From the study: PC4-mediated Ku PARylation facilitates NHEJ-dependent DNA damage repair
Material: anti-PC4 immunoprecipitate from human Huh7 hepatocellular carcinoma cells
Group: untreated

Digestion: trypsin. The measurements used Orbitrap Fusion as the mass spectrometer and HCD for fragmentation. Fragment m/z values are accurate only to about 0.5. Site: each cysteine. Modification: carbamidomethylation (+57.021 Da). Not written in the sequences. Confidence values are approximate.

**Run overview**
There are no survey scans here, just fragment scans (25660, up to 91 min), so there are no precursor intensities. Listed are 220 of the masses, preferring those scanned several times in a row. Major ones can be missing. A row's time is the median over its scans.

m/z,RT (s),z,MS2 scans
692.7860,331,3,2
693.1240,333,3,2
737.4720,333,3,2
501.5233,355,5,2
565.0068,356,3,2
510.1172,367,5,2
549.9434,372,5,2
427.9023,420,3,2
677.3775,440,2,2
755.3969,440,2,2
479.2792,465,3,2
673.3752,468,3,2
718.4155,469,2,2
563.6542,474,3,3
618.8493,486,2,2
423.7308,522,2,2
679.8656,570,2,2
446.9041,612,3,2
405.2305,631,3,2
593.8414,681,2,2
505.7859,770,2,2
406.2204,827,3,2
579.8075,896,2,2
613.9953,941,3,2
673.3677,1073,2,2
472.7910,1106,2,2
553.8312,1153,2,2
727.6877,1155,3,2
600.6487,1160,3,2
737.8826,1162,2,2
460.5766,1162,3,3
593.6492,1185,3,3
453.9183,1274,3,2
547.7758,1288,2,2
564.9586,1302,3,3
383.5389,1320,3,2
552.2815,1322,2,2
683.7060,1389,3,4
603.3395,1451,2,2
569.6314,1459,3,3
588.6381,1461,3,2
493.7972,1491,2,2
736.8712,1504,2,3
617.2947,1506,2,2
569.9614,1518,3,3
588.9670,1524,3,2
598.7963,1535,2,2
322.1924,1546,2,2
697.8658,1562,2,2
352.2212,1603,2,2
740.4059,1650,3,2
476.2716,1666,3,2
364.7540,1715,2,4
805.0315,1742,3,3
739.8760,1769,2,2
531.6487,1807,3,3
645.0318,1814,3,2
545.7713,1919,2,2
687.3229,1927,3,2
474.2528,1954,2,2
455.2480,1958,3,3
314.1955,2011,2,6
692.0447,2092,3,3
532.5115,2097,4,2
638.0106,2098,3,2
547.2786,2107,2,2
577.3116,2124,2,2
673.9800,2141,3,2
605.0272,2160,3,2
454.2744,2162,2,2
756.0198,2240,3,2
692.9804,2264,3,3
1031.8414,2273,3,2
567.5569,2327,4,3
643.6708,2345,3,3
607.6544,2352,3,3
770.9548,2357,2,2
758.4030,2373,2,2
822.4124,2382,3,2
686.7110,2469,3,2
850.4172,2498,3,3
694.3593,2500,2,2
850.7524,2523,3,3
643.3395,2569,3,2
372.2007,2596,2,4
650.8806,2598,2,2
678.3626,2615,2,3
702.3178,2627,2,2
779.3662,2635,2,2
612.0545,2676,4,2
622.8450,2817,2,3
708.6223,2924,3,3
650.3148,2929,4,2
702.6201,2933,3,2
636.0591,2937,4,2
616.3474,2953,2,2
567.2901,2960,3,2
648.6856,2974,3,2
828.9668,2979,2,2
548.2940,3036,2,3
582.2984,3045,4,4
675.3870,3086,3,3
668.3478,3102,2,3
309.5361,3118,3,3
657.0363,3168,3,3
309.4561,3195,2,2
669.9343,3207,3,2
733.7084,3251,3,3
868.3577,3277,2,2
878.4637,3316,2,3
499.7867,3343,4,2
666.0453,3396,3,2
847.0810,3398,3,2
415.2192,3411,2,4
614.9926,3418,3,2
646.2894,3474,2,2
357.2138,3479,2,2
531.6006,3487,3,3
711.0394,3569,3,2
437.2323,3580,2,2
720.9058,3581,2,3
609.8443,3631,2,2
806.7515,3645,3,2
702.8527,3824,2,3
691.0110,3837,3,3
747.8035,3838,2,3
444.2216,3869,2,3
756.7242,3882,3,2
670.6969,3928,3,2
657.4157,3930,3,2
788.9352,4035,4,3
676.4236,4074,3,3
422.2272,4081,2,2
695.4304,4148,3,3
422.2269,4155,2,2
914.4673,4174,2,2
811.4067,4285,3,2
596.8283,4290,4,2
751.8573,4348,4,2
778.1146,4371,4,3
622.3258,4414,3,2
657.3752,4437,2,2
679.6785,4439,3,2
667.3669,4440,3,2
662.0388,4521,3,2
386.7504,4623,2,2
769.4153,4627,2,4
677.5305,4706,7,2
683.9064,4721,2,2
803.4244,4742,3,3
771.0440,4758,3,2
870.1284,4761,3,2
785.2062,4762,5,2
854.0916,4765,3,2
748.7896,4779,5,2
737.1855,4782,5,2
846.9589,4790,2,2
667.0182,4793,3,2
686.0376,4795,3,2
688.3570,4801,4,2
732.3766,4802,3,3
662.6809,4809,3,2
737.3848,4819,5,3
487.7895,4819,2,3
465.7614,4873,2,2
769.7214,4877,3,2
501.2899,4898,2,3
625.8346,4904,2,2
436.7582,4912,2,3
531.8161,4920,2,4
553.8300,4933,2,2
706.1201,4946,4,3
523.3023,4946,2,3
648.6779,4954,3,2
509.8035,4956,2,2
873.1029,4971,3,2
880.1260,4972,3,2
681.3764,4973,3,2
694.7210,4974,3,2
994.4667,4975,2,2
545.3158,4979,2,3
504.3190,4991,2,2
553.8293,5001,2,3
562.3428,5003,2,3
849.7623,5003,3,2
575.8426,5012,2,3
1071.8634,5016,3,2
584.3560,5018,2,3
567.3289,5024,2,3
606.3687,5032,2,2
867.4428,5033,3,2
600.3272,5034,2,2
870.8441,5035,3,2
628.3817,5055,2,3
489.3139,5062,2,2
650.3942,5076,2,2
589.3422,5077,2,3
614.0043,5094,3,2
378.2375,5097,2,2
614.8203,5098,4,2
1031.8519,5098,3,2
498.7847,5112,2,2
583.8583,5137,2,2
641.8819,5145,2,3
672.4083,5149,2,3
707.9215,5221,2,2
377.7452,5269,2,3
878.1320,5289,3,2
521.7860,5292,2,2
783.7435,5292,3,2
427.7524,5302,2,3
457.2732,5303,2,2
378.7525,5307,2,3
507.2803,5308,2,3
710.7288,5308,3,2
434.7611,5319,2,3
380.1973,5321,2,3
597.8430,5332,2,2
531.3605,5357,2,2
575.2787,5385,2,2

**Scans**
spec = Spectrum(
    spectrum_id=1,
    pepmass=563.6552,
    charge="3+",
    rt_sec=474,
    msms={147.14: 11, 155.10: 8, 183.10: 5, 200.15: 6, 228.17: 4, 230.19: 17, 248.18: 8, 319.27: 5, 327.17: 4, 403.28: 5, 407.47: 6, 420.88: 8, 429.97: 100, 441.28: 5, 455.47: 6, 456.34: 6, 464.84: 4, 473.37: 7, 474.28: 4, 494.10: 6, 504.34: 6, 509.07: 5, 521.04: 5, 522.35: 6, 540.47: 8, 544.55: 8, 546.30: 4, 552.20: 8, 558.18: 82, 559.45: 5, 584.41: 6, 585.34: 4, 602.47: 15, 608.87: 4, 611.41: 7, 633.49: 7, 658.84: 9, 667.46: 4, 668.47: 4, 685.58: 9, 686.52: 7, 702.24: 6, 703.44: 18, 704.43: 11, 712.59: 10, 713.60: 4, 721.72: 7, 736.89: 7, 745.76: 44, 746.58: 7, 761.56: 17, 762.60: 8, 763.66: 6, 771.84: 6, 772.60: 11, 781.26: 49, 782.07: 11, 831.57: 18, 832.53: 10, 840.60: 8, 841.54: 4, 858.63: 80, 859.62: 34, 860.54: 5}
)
Interpretation: KASSVETKPGASKVATK (confidence 0.99)
From: Histone H1.1 (H1-1, Q02539)
Matched peaks: y1 = 147.14 | b2 = 200.15 | y2-18 = 230.19 | y2 = 248.18 | y3 = 319.27 | y9-18(2+) = 420.88 | y9(2+) = 429.97 | b9(2+) = 464.84 | b5 = 473.37 | y11(2+) = 544.55 | b6-18 = 584.41 | b6 = 602.47 | y6 = 633.49 | y13(2+) = 658.84 | b7 = 703.44 | b15-18(2+) = 712.59 | y15(2+) = 745.76 | y8 = 761.56 | y8 M+1 = 762.60 | y16(2+) = 781.26 | b8 = 831.57 | b8 M+1 = 832.53 | y9-18 = 840.60 | y9 = 858.63 | y9 M+1 = 859.62

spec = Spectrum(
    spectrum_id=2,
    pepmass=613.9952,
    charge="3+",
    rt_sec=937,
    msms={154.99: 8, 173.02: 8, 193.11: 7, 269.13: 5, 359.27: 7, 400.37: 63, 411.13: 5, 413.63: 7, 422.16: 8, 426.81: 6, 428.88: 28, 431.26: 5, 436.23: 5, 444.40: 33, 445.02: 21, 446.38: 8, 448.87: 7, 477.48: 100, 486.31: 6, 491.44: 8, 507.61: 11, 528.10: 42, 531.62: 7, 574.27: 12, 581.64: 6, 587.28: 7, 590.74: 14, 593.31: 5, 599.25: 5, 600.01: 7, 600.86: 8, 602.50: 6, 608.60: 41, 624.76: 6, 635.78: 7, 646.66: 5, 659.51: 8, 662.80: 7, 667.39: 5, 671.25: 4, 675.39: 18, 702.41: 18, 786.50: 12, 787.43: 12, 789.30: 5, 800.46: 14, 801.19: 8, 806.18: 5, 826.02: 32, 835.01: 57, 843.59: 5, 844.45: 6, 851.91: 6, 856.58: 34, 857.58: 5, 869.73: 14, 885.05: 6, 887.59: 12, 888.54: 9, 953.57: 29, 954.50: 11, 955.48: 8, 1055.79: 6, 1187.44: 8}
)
Interpretation: ATGGNRTKTPGPGAQSALR (confidence 0.99)
From: Small ribosomal subunit protein uS11 (RPS14, P62263)
Matched peaks: b2-18 = 154.99 | b2 = 173.02 | b4-18 = 269.13 | y3 = 359.27 | y8(2+) = 400.37 | y9(2+) or y13(3+) = 428.88 | b9(2+) = 444.40 | y4 = 446.38 | y10(2+) = 477.48 | y11(2+) = 528.10 | y5 = 574.27 | y18(3+) = 590.74 | y7 = 702.41 | b8 = 786.50 | y16(2+) = 806.18 | y9 = 856.58 | y9 M+1 = 857.58 | y18(2+) = 885.05 | b9 = 887.59 | y10 = 953.57 | y10 M+1 = 954.50

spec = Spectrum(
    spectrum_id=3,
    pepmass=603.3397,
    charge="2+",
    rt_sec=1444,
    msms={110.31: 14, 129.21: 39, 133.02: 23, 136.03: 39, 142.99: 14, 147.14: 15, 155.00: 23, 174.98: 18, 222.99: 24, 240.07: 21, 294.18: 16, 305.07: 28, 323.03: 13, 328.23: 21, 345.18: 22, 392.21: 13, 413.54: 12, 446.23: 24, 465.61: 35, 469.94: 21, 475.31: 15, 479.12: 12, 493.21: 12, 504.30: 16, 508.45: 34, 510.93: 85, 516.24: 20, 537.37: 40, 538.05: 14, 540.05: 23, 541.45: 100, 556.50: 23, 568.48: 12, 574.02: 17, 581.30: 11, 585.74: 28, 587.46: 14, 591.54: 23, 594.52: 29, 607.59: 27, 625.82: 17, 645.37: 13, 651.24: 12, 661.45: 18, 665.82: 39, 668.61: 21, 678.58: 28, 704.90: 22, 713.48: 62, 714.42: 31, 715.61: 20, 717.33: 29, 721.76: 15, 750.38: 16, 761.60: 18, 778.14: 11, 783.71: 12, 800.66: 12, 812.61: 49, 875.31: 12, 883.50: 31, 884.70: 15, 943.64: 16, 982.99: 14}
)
Interpretation: KGHAVGDIPGVR (confidence 0.99)
From: Small ribosomal subunit protein uS12 (RPS23, P62266)
Matched peaks: imm. H = 110.31 | b5-18 = 475.31 | b5 = 493.21 | y10(2+) = 510.93 | y5 = 541.45 | p-18(2+) = 594.52 | y7 = 713.48 | y7 M+1 = 714.42 | y8 = 812.61 | y9 = 883.50

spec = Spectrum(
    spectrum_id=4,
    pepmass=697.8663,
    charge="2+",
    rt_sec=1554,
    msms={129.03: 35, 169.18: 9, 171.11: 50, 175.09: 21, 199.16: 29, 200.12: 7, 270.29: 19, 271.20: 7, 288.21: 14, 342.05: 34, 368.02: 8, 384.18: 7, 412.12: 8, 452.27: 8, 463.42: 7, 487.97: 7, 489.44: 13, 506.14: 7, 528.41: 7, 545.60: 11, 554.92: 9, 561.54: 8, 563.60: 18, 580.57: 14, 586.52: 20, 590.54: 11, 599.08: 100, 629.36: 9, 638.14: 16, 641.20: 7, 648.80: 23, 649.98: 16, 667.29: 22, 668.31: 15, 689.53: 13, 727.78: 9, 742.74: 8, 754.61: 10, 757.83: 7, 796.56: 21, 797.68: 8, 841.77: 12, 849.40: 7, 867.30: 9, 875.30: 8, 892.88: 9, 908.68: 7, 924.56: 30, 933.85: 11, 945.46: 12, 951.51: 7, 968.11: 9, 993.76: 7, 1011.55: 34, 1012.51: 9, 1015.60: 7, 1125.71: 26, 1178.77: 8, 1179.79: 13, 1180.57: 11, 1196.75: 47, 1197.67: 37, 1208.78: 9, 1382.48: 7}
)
Interpretation: VVANSKESYELR (confidence 0.99)
From: Large ribosomal subunit protein eL22 (RPL22, P35268)
Matched peaks: a2 = 171.11 | y1 = 175.09 | b2 = 199.16 | b3 or y2-18 = 270.29 | y2 = 288.21 | b4 = 384.18 | y9(2+) = 563.60 | y4 = 580.57 | y10(2+) = 599.08 | y5 = 667.29 | y6 = 796.56 | y6 M+1 = 797.68 | y7 = 924.56 | y8 = 1011.55 | y8 M+1 = 1012.51 | y9 = 1125.71 | y10 = 1196.75 | y10 M+1 = 1197.67

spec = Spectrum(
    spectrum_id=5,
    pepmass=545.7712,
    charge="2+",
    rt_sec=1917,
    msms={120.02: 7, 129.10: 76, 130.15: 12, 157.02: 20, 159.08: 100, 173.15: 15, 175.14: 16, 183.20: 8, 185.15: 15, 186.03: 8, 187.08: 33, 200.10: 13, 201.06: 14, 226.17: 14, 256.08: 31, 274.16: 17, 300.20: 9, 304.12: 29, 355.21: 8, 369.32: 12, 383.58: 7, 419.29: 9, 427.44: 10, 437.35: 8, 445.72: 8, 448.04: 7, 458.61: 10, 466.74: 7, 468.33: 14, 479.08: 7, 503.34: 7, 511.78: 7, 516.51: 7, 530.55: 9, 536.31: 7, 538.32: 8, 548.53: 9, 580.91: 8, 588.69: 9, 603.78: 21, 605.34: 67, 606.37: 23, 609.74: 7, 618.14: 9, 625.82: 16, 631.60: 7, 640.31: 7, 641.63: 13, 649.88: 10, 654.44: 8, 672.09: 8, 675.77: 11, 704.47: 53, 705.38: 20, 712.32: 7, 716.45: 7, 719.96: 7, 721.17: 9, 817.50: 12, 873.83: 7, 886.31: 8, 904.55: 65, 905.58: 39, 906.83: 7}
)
Interpretation: SVSLVGEDER (confidence 0.99)
From: Probable ATP-dependent RNA helicase DDX27 (DDX27, Q96GQ7)
Matched peaks: a2 = 159.08 | y1 = 175.14 | b2 = 187.08 | b3-18 = 256.08 | b3 = 274.16 | y2 = 304.12 | b4-18 = 369.32 | y3 = 419.29 | b5-18 = 468.33 | y4 = 548.53 | y5 = 605.34 | y5 M+1 = 606.37 | b7-18 = 654.44 | y6 = 704.47 | y6 M+1 = 705.38 | y7 = 817.50 | y8 = 904.55 | y8 M+1 = 905.58

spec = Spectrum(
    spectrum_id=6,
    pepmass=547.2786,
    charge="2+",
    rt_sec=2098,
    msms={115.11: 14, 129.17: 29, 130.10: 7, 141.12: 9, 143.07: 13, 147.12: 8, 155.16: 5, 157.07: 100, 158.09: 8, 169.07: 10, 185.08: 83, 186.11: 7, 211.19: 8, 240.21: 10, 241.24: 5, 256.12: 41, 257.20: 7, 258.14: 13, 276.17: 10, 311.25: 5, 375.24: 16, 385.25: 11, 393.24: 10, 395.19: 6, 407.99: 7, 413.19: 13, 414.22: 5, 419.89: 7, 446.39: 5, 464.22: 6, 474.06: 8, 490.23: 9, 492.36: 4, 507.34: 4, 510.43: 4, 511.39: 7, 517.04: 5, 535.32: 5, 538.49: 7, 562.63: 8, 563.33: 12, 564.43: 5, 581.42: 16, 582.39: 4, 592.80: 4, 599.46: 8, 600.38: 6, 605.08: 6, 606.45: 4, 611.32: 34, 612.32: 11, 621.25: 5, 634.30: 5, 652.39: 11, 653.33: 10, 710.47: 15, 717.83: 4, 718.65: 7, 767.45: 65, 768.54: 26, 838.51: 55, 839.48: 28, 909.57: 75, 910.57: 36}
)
Interpretation: ALAAGGYDVEK (confidence 0.99)
From: Histone H1.5 (H1-5, P16401)
Matched peaks: y1-18 = 129.17 | y1 = 147.12 | a2 = 157.07 | b2 = 185.08 | b3 = 256.12 | y2-18 = 258.14 | y2 = 276.17 | y3 = 375.24 | y8(2+) = 419.89 | y4 = 490.23 | p-18(2+) = 538.49 | y6 = 710.47 | y7 = 767.45 | y7 M+1 = 768.54 | y8 = 838.51 | y8 M+1 = 839.48 | y9 = 909.57 | y9 M+1 = 910.57

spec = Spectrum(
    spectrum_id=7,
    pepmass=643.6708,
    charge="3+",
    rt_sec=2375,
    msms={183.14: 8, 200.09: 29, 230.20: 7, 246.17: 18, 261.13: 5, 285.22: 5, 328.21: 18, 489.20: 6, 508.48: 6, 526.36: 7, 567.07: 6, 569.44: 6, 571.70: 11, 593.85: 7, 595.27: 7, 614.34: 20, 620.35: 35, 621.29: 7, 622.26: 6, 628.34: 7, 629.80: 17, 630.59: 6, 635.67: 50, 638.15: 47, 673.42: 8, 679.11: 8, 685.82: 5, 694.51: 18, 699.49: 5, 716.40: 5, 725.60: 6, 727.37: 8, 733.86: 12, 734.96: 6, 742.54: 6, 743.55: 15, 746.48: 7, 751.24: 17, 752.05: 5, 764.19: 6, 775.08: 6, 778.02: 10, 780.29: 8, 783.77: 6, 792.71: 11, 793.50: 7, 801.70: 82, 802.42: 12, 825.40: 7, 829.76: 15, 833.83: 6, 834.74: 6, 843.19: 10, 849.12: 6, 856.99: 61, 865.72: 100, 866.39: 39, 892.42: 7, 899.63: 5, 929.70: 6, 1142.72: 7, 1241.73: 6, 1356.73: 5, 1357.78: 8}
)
Interpretation: AKQTLENERGELANEVK (confidence 0.99)
From: Myosin-9 (MYH9, P35579)
Matched peaks: b2-17 = 183.14 | b2 = 200.09 | y2 = 246.17 | b3 = 328.21 | y4 = 489.20 | y9(2+) = 508.48 | y16-18(3+) or y16-17(3+) = 614.34 | y11(2+) = 629.80 | y6 = 673.42 | y12(2+) = 694.51 | y13(2+) = 751.24 | b14(2+) = 778.02 | y14-18(2+) or y14-17(2+) = 792.71 | y14(2+) = 801.70 | y7 = 802.42 | y15(2+) = 865.72 | y16(2+) = 929.70

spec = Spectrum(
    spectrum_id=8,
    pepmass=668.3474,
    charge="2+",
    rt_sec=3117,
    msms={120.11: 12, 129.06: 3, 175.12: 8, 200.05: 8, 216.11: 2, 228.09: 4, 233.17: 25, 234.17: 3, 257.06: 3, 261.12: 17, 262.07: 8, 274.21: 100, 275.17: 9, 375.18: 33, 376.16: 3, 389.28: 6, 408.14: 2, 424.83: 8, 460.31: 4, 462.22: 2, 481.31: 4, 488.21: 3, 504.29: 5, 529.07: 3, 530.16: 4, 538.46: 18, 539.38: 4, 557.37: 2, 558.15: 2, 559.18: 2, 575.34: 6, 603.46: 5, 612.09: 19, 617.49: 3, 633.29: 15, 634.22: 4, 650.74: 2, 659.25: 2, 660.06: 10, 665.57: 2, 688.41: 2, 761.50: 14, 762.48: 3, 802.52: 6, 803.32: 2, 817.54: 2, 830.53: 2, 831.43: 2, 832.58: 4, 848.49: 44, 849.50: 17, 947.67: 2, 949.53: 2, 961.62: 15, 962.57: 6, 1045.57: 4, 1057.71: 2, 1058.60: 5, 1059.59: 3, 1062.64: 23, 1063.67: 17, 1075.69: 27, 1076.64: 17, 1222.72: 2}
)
Interpretation: LFNLSKEDDVR (confidence 0.99)
From: Small ribosomal subunit protein eS6 (RPS6, P62753)
Matched peaks: imm. F = 120.11 | y1 = 175.12 | a2 = 233.17 | b2 = 261.12 | y2 = 274.21 | b3 = 375.18 | b3 M+1 = 376.16 | y3 = 389.28 | y7(2+) = 424.83 | a4 = 460.31 | y8(2+) = 481.31 | b4 = 488.21 | y4 = 504.29 | y9(2+) = 538.46 | b5-18 = 557.37 | b5 = 575.34 | y10(2+) = 612.09 | y5 = 633.29 | y5 M+1 = 634.22 | y6 = 761.50 | y6 M+1 = 762.48 | y7-18 = 830.53 | b7 = 832.58 | y7 = 848.49 | y7 M+1 = 849.50 | b8 = 947.67 | y8 = 961.62 | y8 M+1 = 962.57 | b9-17 = 1045.57 | y9-18 = 1057.71 | y9-17 = 1058.60 | y9-17 M+1 = 1059.59 | b9 = 1062.64 | b9 M+1 = 1063.67 | y9 = 1075.69 | y9 M+1 = 1076.64 | y10 = 1222.72

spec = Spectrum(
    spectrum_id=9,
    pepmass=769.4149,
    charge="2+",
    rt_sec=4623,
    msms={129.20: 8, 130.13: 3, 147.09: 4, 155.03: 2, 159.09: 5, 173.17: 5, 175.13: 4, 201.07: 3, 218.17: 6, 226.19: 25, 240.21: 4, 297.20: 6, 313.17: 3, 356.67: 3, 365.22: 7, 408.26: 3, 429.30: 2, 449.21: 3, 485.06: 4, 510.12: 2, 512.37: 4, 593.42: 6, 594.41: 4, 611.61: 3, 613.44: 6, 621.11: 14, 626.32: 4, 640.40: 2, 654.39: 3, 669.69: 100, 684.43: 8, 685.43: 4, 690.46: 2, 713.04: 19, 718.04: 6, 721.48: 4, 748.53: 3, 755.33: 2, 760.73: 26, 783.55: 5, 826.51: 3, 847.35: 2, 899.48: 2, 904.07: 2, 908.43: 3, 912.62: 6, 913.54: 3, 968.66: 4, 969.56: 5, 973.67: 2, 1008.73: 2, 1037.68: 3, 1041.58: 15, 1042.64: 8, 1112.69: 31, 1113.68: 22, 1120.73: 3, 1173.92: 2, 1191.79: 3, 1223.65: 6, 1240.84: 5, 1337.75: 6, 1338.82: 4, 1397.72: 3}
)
Interpretation: LSPKAEEVATFFAK (confidence 0.99)
From: DNA topoisomerase 1 (TOP1, P11387)
Matched peaks: y1-18 = 129.20 | y1 = 147.09 | a2 = 173.17 | y2 = 218.17 | y3 = 365.22 | b4-18 = 408.26 | y4 = 512.37 | y5 = 613.44 | y11(2+) = 621.11 | b6 = 626.32 | y12(2+) = 669.69 | y6 = 684.43 | y6 M+1 = 685.43 | y13(2+) = 713.04 | b7 = 755.33 | p-18(2+) = 760.73 | y7 = 783.55 | a8 = 826.51 | y8 = 912.62 | y8 M+1 = 913.54 | b10-18 = 1008.73 | y9 = 1041.58 | y9 M+1 = 1042.64 | y10 = 1112.69 | y10 M+1 = 1113.68 | y11-17 = 1223.65 | y11 = 1240.84 | y12 = 1337.75 | y12 M+1 = 1338.82

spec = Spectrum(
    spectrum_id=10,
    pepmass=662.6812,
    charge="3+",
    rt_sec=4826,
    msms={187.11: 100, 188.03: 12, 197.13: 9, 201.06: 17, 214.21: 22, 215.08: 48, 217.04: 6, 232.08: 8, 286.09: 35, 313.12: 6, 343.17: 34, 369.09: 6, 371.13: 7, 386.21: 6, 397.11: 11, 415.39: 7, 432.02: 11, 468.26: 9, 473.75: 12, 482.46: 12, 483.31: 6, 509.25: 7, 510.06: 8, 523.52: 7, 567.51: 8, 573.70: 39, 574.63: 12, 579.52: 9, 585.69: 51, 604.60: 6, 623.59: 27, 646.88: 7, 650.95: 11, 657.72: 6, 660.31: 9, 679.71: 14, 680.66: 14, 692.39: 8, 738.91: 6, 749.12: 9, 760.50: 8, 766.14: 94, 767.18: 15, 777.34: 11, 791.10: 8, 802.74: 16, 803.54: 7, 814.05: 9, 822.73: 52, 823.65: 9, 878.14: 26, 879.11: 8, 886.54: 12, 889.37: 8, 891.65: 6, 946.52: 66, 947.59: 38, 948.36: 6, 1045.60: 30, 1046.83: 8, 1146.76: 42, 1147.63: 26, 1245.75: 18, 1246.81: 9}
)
Interpretation: DVQIGDIVTVGECRPLSK (confidence 0.99)
From: Small ribosomal subunit protein uS17 (RPS11, P62280)
Matched peaks: a2 = 187.11 | b2-18 = 197.13 | b2 = 215.08 | b3 = 343.17 | y8(2+) = 473.75 | y9(2+) = 523.52 | y10(2+) = 573.70 | y11(2+) = 623.59 | y6 = 760.50 | y14(2+) = 766.14 | y15(2+) = 822.73 | y16(2+) = 886.54 | y7 = 889.37 | y8 = 946.52 | y8 M+1 = 947.59 | y9 = 1045.60 | y10 = 1146.76 | y10 M+1 = 1147.63 | y11 = 1245.75 | y11 M+1 = 1246.81

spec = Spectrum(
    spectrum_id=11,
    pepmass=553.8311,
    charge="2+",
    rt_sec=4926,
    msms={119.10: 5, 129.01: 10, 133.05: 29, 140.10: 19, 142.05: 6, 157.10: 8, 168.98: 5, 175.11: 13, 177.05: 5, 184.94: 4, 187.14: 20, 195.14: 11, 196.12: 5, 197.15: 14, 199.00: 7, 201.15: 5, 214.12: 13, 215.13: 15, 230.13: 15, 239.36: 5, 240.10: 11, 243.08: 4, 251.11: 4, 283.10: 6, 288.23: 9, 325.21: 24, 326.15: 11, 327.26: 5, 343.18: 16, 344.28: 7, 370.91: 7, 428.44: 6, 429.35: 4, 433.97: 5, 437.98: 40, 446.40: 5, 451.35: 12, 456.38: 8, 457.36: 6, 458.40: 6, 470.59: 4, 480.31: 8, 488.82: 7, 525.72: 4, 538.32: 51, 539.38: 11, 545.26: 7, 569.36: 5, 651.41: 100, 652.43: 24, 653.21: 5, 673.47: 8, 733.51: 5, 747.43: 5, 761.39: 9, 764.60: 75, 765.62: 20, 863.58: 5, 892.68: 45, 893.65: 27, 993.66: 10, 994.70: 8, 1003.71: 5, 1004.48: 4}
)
Interpretation: LTQILSYLR (confidence 0.99)
From: Protein Red (IK, Q13123)
Matched peaks: y1-18 = 157.10 | y1 = 175.11 | a2 = 187.14 | b2-18 = 197.15 | b2 = 215.13 | y2 = 288.23 | b3-18 = 325.21 | b3 = 343.18 | y7-18(2+) = 437.98 | y3 = 451.35 | b4 = 456.38 | y4 = 538.32 | y4 M+1 = 539.38 | b5 = 569.36 | y5 = 651.41 | y5 M+1 = 652.43 | y6-17 = 747.43 | y6 = 764.60 | y6 M+1 = 765.62 | y7 = 892.68 | y7 M+1 = 893.65 | y8 = 993.66

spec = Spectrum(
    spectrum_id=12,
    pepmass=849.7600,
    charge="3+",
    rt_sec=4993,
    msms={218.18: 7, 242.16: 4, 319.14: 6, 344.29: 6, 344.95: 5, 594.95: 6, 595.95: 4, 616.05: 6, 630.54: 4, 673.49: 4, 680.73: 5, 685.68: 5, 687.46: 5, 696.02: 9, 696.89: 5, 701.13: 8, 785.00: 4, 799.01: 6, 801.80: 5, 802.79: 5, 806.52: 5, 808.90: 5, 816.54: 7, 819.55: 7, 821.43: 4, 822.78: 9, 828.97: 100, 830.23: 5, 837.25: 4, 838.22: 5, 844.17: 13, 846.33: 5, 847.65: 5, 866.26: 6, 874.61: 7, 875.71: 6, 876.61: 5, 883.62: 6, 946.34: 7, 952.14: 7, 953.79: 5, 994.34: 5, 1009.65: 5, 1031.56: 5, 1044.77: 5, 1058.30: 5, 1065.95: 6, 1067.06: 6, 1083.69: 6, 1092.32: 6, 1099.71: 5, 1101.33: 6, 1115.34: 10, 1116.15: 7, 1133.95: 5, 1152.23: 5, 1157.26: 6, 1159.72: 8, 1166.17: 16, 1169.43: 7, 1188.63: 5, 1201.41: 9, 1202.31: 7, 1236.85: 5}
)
Interpretation: M(+15.99)LAEREEALEEADELDRLVTAK (confidence 0.99)
From: Nucleolar protein 12 (NOL12, Q9UGY1)
Matched peaks: y2 = 218.18 | y3 = 319.14 | y11(2+) = 616.05 | y6 = 687.46 | p-18(3+) = 844.17 | b8 = 946.34 | b19(2+) = 1115.34 | y10 = 1159.72 | b10 = 1188.63 | b21(2+) = 1201.41

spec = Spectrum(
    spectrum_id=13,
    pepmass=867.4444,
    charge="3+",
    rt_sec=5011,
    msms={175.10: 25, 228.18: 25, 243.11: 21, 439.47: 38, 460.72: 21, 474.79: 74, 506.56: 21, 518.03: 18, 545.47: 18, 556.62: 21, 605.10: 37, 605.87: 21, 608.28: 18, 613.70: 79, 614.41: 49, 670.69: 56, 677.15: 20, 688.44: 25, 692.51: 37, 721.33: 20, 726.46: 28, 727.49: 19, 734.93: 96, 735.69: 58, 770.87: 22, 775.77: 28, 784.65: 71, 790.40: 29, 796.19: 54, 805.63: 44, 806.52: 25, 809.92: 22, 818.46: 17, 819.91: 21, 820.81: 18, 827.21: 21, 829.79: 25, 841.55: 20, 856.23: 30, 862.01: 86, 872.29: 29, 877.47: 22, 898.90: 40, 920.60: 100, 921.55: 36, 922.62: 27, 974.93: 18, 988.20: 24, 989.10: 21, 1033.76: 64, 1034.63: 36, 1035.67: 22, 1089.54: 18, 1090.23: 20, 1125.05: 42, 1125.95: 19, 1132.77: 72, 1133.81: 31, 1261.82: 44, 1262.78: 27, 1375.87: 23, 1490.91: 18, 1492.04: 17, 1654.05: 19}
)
Interpretation: NTHATTHNAYDLEVIDIFKIER (confidence 0.90)
From: Poly [ADP-ribose] polymerase 1 (PARP1, P09874)
Matched peaks: y1 = 175.10 | b8(2+) = 439.47 | b9(2+) = 474.79 | y4 = 545.47 | b10(2+) = 556.62 | b6-18 = 608.28 | y15(3+) or b11(2+) = 613.70 | b12(2+) = 670.69 | y5 = 692.51 | b13(2+) = 734.93 | b14(2+) = 784.65 | y20(3+) = 796.19 | y6 = 805.63 | y6 M+1 = 806.52 | y13(2+) = 827.21 | y21(3+) = 829.79 | b8 = 877.47 | b16(2+) = 898.90 | y7 = 920.60 | y7 M+1 = 921.55 | y16(2+) = 988.20 | y8 = 1033.76 | y8 M+1 = 1034.63 | y18(2+) = 1089.54 | y19(2+) = 1125.05 | y9 = 1132.77 | y9 M+1 = 1133.81 | y10 = 1261.82 | y10 M+1 = 1262.78

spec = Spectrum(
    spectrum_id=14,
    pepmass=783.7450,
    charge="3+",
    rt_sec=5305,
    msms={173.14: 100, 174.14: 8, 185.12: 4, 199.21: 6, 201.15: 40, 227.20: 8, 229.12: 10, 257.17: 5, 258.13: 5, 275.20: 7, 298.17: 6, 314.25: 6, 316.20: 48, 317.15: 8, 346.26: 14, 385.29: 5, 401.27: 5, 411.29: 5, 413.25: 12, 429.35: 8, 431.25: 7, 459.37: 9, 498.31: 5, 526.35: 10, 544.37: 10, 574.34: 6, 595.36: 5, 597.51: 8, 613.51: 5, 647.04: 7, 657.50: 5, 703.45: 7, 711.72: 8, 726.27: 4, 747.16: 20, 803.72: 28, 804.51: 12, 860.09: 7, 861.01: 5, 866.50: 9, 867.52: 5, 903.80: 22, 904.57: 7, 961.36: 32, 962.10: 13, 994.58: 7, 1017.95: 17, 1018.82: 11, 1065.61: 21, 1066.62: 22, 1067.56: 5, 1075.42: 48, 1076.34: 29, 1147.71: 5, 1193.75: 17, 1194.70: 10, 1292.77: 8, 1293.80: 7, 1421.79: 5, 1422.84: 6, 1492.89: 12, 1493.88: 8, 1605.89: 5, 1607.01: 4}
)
Interpretation: SLDLDSIIAEVKAQYEDIAQK (confidence 0.99)
From: Keratin, type II cytoskeletal 1 (KRT1, P04264) (or a close relative), a common contaminant
Matched peaks: a2 = 173.14 | b2 = 201.15 | y2-18 = 257.17 | y2-17 = 258.13 | y2 = 275.20 | b3-18 = 298.17 | b3 = 316.20 | y3 = 346.26 | a4 = 401.27 | b4-18 = 411.29 | b4 = 429.35 | y4 = 459.37 | b5-18 = 526.35 | b5 = 544.37 | y5 = 574.34 | y10(2+) = 597.51 | y11(2+) = 647.04 | y6 = 703.45 | y13(2+) = 747.16 | y14(2+) = 803.72 | y15(2+) = 860.09 | y7 = 866.50 | y7 M+1 = 867.52 | y16(2+) = 903.80 | y17(2+) = 961.36 | y8 = 994.58 | y18(2+) = 1017.95 | y9 = 1065.61 | y19(2+) = 1075.42 | y10 = 1193.75 | y10 M+1 = 1194.70 | y11 = 1292.77 | y11 M+1 = 1293.80 | y12 = 1421.79 | y12 M+1 = 1422.84 | y13 = 1492.89 | y13 M+1 = 1493.88 | y14 = 1605.89 | y14 M+1 = 1607.01

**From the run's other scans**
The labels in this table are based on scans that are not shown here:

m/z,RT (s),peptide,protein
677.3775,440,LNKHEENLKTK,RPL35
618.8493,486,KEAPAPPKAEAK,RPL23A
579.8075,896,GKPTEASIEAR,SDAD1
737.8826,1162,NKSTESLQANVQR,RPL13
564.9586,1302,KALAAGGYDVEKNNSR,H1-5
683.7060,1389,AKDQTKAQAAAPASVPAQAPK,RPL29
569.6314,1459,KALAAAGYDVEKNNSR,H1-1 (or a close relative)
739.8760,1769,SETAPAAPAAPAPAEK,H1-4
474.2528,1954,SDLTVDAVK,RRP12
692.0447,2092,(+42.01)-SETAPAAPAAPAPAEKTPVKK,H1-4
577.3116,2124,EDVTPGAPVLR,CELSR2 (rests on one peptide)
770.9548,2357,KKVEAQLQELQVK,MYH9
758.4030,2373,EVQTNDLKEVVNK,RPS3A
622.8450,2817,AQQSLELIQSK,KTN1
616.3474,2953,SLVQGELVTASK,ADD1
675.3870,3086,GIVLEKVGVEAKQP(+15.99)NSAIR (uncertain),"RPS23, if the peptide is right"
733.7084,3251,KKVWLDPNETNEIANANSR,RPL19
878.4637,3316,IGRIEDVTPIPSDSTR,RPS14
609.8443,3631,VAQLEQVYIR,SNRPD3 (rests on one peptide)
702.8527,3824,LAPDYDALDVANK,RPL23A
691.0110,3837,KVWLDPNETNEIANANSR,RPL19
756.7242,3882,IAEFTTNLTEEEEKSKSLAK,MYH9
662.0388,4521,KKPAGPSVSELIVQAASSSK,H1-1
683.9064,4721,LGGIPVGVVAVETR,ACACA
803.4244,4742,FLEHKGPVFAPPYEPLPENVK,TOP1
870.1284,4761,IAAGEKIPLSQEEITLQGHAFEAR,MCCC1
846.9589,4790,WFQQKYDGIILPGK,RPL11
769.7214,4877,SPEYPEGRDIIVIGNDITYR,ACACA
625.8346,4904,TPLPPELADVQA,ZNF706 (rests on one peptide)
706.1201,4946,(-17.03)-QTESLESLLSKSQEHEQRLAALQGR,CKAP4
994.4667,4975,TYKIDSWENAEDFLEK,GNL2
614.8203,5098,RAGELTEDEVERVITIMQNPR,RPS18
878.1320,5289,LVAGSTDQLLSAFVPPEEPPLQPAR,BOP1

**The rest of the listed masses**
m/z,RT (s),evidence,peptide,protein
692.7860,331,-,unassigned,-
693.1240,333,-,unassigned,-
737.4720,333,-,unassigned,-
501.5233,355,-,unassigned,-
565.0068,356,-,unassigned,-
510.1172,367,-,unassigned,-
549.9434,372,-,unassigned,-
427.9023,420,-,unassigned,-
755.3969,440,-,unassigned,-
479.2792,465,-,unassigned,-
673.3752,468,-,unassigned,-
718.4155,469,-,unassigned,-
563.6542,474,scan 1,KASSVETKPGASKVATK,H1-1
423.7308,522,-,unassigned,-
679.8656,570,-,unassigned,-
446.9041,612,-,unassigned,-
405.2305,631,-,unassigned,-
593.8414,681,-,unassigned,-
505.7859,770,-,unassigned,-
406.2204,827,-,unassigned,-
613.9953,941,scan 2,ATGGNRTKTPGPGAQSALR,RPS14
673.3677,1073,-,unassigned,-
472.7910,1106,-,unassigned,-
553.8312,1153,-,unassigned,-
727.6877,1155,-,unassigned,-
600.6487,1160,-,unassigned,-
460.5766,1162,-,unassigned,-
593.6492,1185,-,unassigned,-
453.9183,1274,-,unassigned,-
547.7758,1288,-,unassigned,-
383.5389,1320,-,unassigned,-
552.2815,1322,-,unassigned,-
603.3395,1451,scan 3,KGHAVGDIPGVR,RPS23
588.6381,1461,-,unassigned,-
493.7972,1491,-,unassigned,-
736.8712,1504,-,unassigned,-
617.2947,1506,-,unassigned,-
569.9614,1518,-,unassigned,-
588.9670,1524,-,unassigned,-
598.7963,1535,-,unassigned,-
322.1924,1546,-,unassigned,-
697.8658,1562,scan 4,VVANSKESYELR,RPL22
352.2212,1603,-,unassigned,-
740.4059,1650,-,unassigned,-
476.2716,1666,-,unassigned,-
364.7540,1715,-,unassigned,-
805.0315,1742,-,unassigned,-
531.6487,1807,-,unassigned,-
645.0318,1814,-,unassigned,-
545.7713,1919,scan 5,SVSLVGEDER,DDX27
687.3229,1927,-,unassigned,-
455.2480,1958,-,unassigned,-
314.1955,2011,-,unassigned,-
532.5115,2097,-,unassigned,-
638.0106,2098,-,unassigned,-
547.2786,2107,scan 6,ALAAGGYDVEK,H1-5
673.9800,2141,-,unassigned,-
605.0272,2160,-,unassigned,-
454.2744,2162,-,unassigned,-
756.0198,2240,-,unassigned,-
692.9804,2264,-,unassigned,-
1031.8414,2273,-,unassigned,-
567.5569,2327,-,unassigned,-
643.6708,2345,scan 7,AKQTLENERGELANEVK,MYH9
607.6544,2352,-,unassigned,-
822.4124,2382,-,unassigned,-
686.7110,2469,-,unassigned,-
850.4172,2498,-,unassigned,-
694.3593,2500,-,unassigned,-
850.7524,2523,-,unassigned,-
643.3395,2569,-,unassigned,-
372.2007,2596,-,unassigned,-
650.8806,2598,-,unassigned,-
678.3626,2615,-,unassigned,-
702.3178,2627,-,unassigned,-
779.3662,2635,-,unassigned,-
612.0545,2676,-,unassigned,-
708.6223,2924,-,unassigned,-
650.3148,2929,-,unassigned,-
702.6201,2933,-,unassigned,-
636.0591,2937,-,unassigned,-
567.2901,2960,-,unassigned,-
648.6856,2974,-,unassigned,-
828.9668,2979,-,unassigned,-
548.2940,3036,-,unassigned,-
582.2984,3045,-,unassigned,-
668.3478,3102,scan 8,LFNLSKEDDVR,RPS6
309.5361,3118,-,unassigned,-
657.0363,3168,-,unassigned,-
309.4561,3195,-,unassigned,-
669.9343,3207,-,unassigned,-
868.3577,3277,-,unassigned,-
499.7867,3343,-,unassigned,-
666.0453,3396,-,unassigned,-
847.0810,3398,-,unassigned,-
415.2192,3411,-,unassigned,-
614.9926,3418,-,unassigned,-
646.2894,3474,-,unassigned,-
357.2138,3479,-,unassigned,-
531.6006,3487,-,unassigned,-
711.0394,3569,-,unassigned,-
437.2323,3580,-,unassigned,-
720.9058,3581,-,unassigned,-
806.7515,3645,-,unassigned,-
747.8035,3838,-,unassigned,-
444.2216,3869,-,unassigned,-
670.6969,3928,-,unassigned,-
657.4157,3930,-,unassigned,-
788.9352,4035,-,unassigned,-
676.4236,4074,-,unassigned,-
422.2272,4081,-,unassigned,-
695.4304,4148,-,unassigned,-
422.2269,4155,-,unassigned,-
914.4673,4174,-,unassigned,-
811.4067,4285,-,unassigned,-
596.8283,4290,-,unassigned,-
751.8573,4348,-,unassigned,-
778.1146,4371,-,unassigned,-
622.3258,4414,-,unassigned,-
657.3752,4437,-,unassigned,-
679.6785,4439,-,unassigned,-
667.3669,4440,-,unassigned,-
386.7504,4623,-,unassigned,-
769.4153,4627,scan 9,LSPKAEEVATFFAK,TOP1
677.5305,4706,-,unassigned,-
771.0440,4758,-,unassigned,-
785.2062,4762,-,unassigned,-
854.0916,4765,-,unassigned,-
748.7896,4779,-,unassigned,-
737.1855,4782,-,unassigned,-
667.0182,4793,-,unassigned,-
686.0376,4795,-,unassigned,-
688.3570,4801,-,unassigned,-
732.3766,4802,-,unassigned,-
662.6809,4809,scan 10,DVQIGDIVTVGECRPLSK,RPS11
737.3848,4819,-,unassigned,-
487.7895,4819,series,"probably an ethoxylated polymer, one of a series 44.026 Da apart in neutral mass",-
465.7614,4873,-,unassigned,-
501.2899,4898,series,"probably an ethoxylated polymer, one of a series 44.026 Da apart in neutral mass",-
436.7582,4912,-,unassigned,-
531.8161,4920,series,"probably an ethoxylated polymer, one of a series 44.026 Da apart in neutral mass",-
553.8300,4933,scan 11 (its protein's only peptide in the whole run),LTQILSYLR,IK (rests on one peptide)
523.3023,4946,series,"probably an ethoxylated polymer, one of a series 44.026 Da apart in neutral mass",-
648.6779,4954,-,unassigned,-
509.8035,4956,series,"probably an ethoxylated polymer, one of a series 44.026 Da apart in neutral mass",-
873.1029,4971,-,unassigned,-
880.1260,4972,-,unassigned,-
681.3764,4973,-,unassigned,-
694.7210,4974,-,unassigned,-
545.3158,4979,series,"probably an ethoxylated polymer, one of a series 44.026 Da apart in neutral mass",-
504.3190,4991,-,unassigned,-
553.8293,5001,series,"probably an ethoxylated polymer, one of a series 44.026 Da apart in neutral mass",-
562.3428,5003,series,"probably an ethoxylated polymer, one of a series 44.026 Da apart in neutral mass",-
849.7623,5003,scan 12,M(+15.99)LAEREEALEEADELDRLVTAK,NOL12
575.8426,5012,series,"probably an ethoxylated polymer, one of a series 44.026 Da apart in neutral mass",-
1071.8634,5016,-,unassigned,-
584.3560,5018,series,"probably an ethoxylated polymer, one of a series 44.026 Da apart in neutral mass",-
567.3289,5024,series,"probably an ethoxylated polymer, one of a series 44.026 Da apart in neutral mass",-
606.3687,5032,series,"probably an ethoxylated polymer, one of a series 44.026 Da apart in neutral mass",-
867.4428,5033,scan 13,NTHATTHNAYDLEVIDIFKIER,PARP1
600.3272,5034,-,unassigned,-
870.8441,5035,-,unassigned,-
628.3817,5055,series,"probably an ethoxylated polymer, one of a series 44.026 Da apart in neutral mass",-
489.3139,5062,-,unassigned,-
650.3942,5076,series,"probably an ethoxylated polymer, one of a series 44.026 Da apart in neutral mass",-
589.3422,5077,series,"probably an ethoxylated polymer, one of a series 44.026 Da apart in neutral mass",-
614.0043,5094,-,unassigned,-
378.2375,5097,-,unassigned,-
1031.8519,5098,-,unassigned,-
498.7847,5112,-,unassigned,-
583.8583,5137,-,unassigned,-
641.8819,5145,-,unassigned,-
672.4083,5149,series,"probably an ethoxylated polymer, one of a series 44.026 Da apart in neutral mass",-
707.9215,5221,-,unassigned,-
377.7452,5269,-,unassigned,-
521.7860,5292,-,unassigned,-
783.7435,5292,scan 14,SLDLDSIIAEVKAQYEDIAQK,"KRT1 (or a close relative), a contaminant"
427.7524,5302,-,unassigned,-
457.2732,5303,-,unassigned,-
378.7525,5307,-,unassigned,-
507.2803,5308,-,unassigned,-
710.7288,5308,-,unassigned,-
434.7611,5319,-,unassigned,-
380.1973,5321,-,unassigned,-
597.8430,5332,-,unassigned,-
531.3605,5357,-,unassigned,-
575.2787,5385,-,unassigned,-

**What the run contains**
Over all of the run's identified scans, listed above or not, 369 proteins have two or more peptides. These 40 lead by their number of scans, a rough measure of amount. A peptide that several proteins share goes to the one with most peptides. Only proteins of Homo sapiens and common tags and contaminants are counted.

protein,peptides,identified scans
"Myosin-9 (MYH9, P35579)",98,140
"Histone H1.1 (H1-1, Q02539)",40,108
"Histone H1.2 (H1-2, P16403)",19,65
"Treacle protein (TCOF1, Q13428)",48,61
"Histone H1.5 (H1-5, P16401)",20,53
"Acetyl-CoA carboxylase 1 (ACACA, Q13085)",41,50
"DNA topoisomerase 1 (TOP1, P11387)",34,50
"Pyruvate carboxylase, mitochondrial (PC, P11498)",39,47
"Methylcrotonoyl-CoA carboxylase subunit alpha, mitochondrial (MCCC1, Q96RQ3)",29,47
"Kinectin (KTN1, Q86UP2)",41,46
"Ribosome-binding protein 1 (RRBP1, Q9P2E9)",39,41
"Small ribosomal subunit protein eS1 (RPS3A, P61247)",27,40
"Myosin-10 (MYH10, P35580)",33,39
"Small ribosomal subunit protein eS6 (RPS6, P62753)",25,37
"Keratin, type II cytoskeletal 1 (KRT1, P04264), a common contaminant",25,37
"Cytoskeleton-associated protein 4 (CKAP4, Q07065)",27,33
"Small ribosomal subunit protein uS11 (RPS14, P62263)",10,32
"Small ribosomal subunit protein uS12 (RPS23, P62266)",16,31
"Albumin (ALB, P02769, Bos taurus), a common contaminant",22,30
"Poly [ADP-ribose] polymerase 1 (PARP1, P09874)",24,28
"pre-rRNA 2'-O-ribose RNA methyltransferase FTSJ3 (FTSJ3, Q8IY81)",23,28
"Large ribosomal subunit protein eL19 (RPL19, P84098)",14,28
"Small ribosomal subunit protein eS4, X isoform (RPS4X, P62701)",19,26
"Methylcrotonoyl-CoA carboxylase beta chain, mitochondrial (MCCC2, Q9HCC0)",18,25
"Myosin-14 (MYH14, Q7Z406)",23,24
"Large ribosomal subunit protein uL24 (RPL26, P61254)",17,24
"Small ribosomal subunit protein uS9 (RPS16, P62249)",15,23
"Unconventional myosin-Ib (MYO1B, O43795)",19,22
"Large ribosomal subunit protein uL22 (RPL17, P18621)",17,22
"Large ribosomal subunit protein uL14 (RPL23, P62829)",15,22
"Large ribosomal subunit protein eL24 (RPL24, P83731)",14,21
"Small ribosomal subunit protein eS25 (RPS25, P62851)",13,20
"Large ribosomal subunit protein uL23 (RPL23A, P62750)",13,20
"Histone H1.4 (H1-4, P10412)",7,20
"Nucleolar GTP-binding protein 2 (GNL2, Q13823)",17,19
"Eukaryotic translation initiation factor 5B (EIF5B, O60841)",16,19
"Small ribosomal subunit protein uS13 (RPS18, P62269)",14,19
"Histone H1.0 (H1-0, P07305)",13,19
"RNA cytidine acetyltransferase (NAT10, Q9H0A0)",17,18
"Cell growth-regulating nucleolar protein (LYAR, Q9NX58)",16,18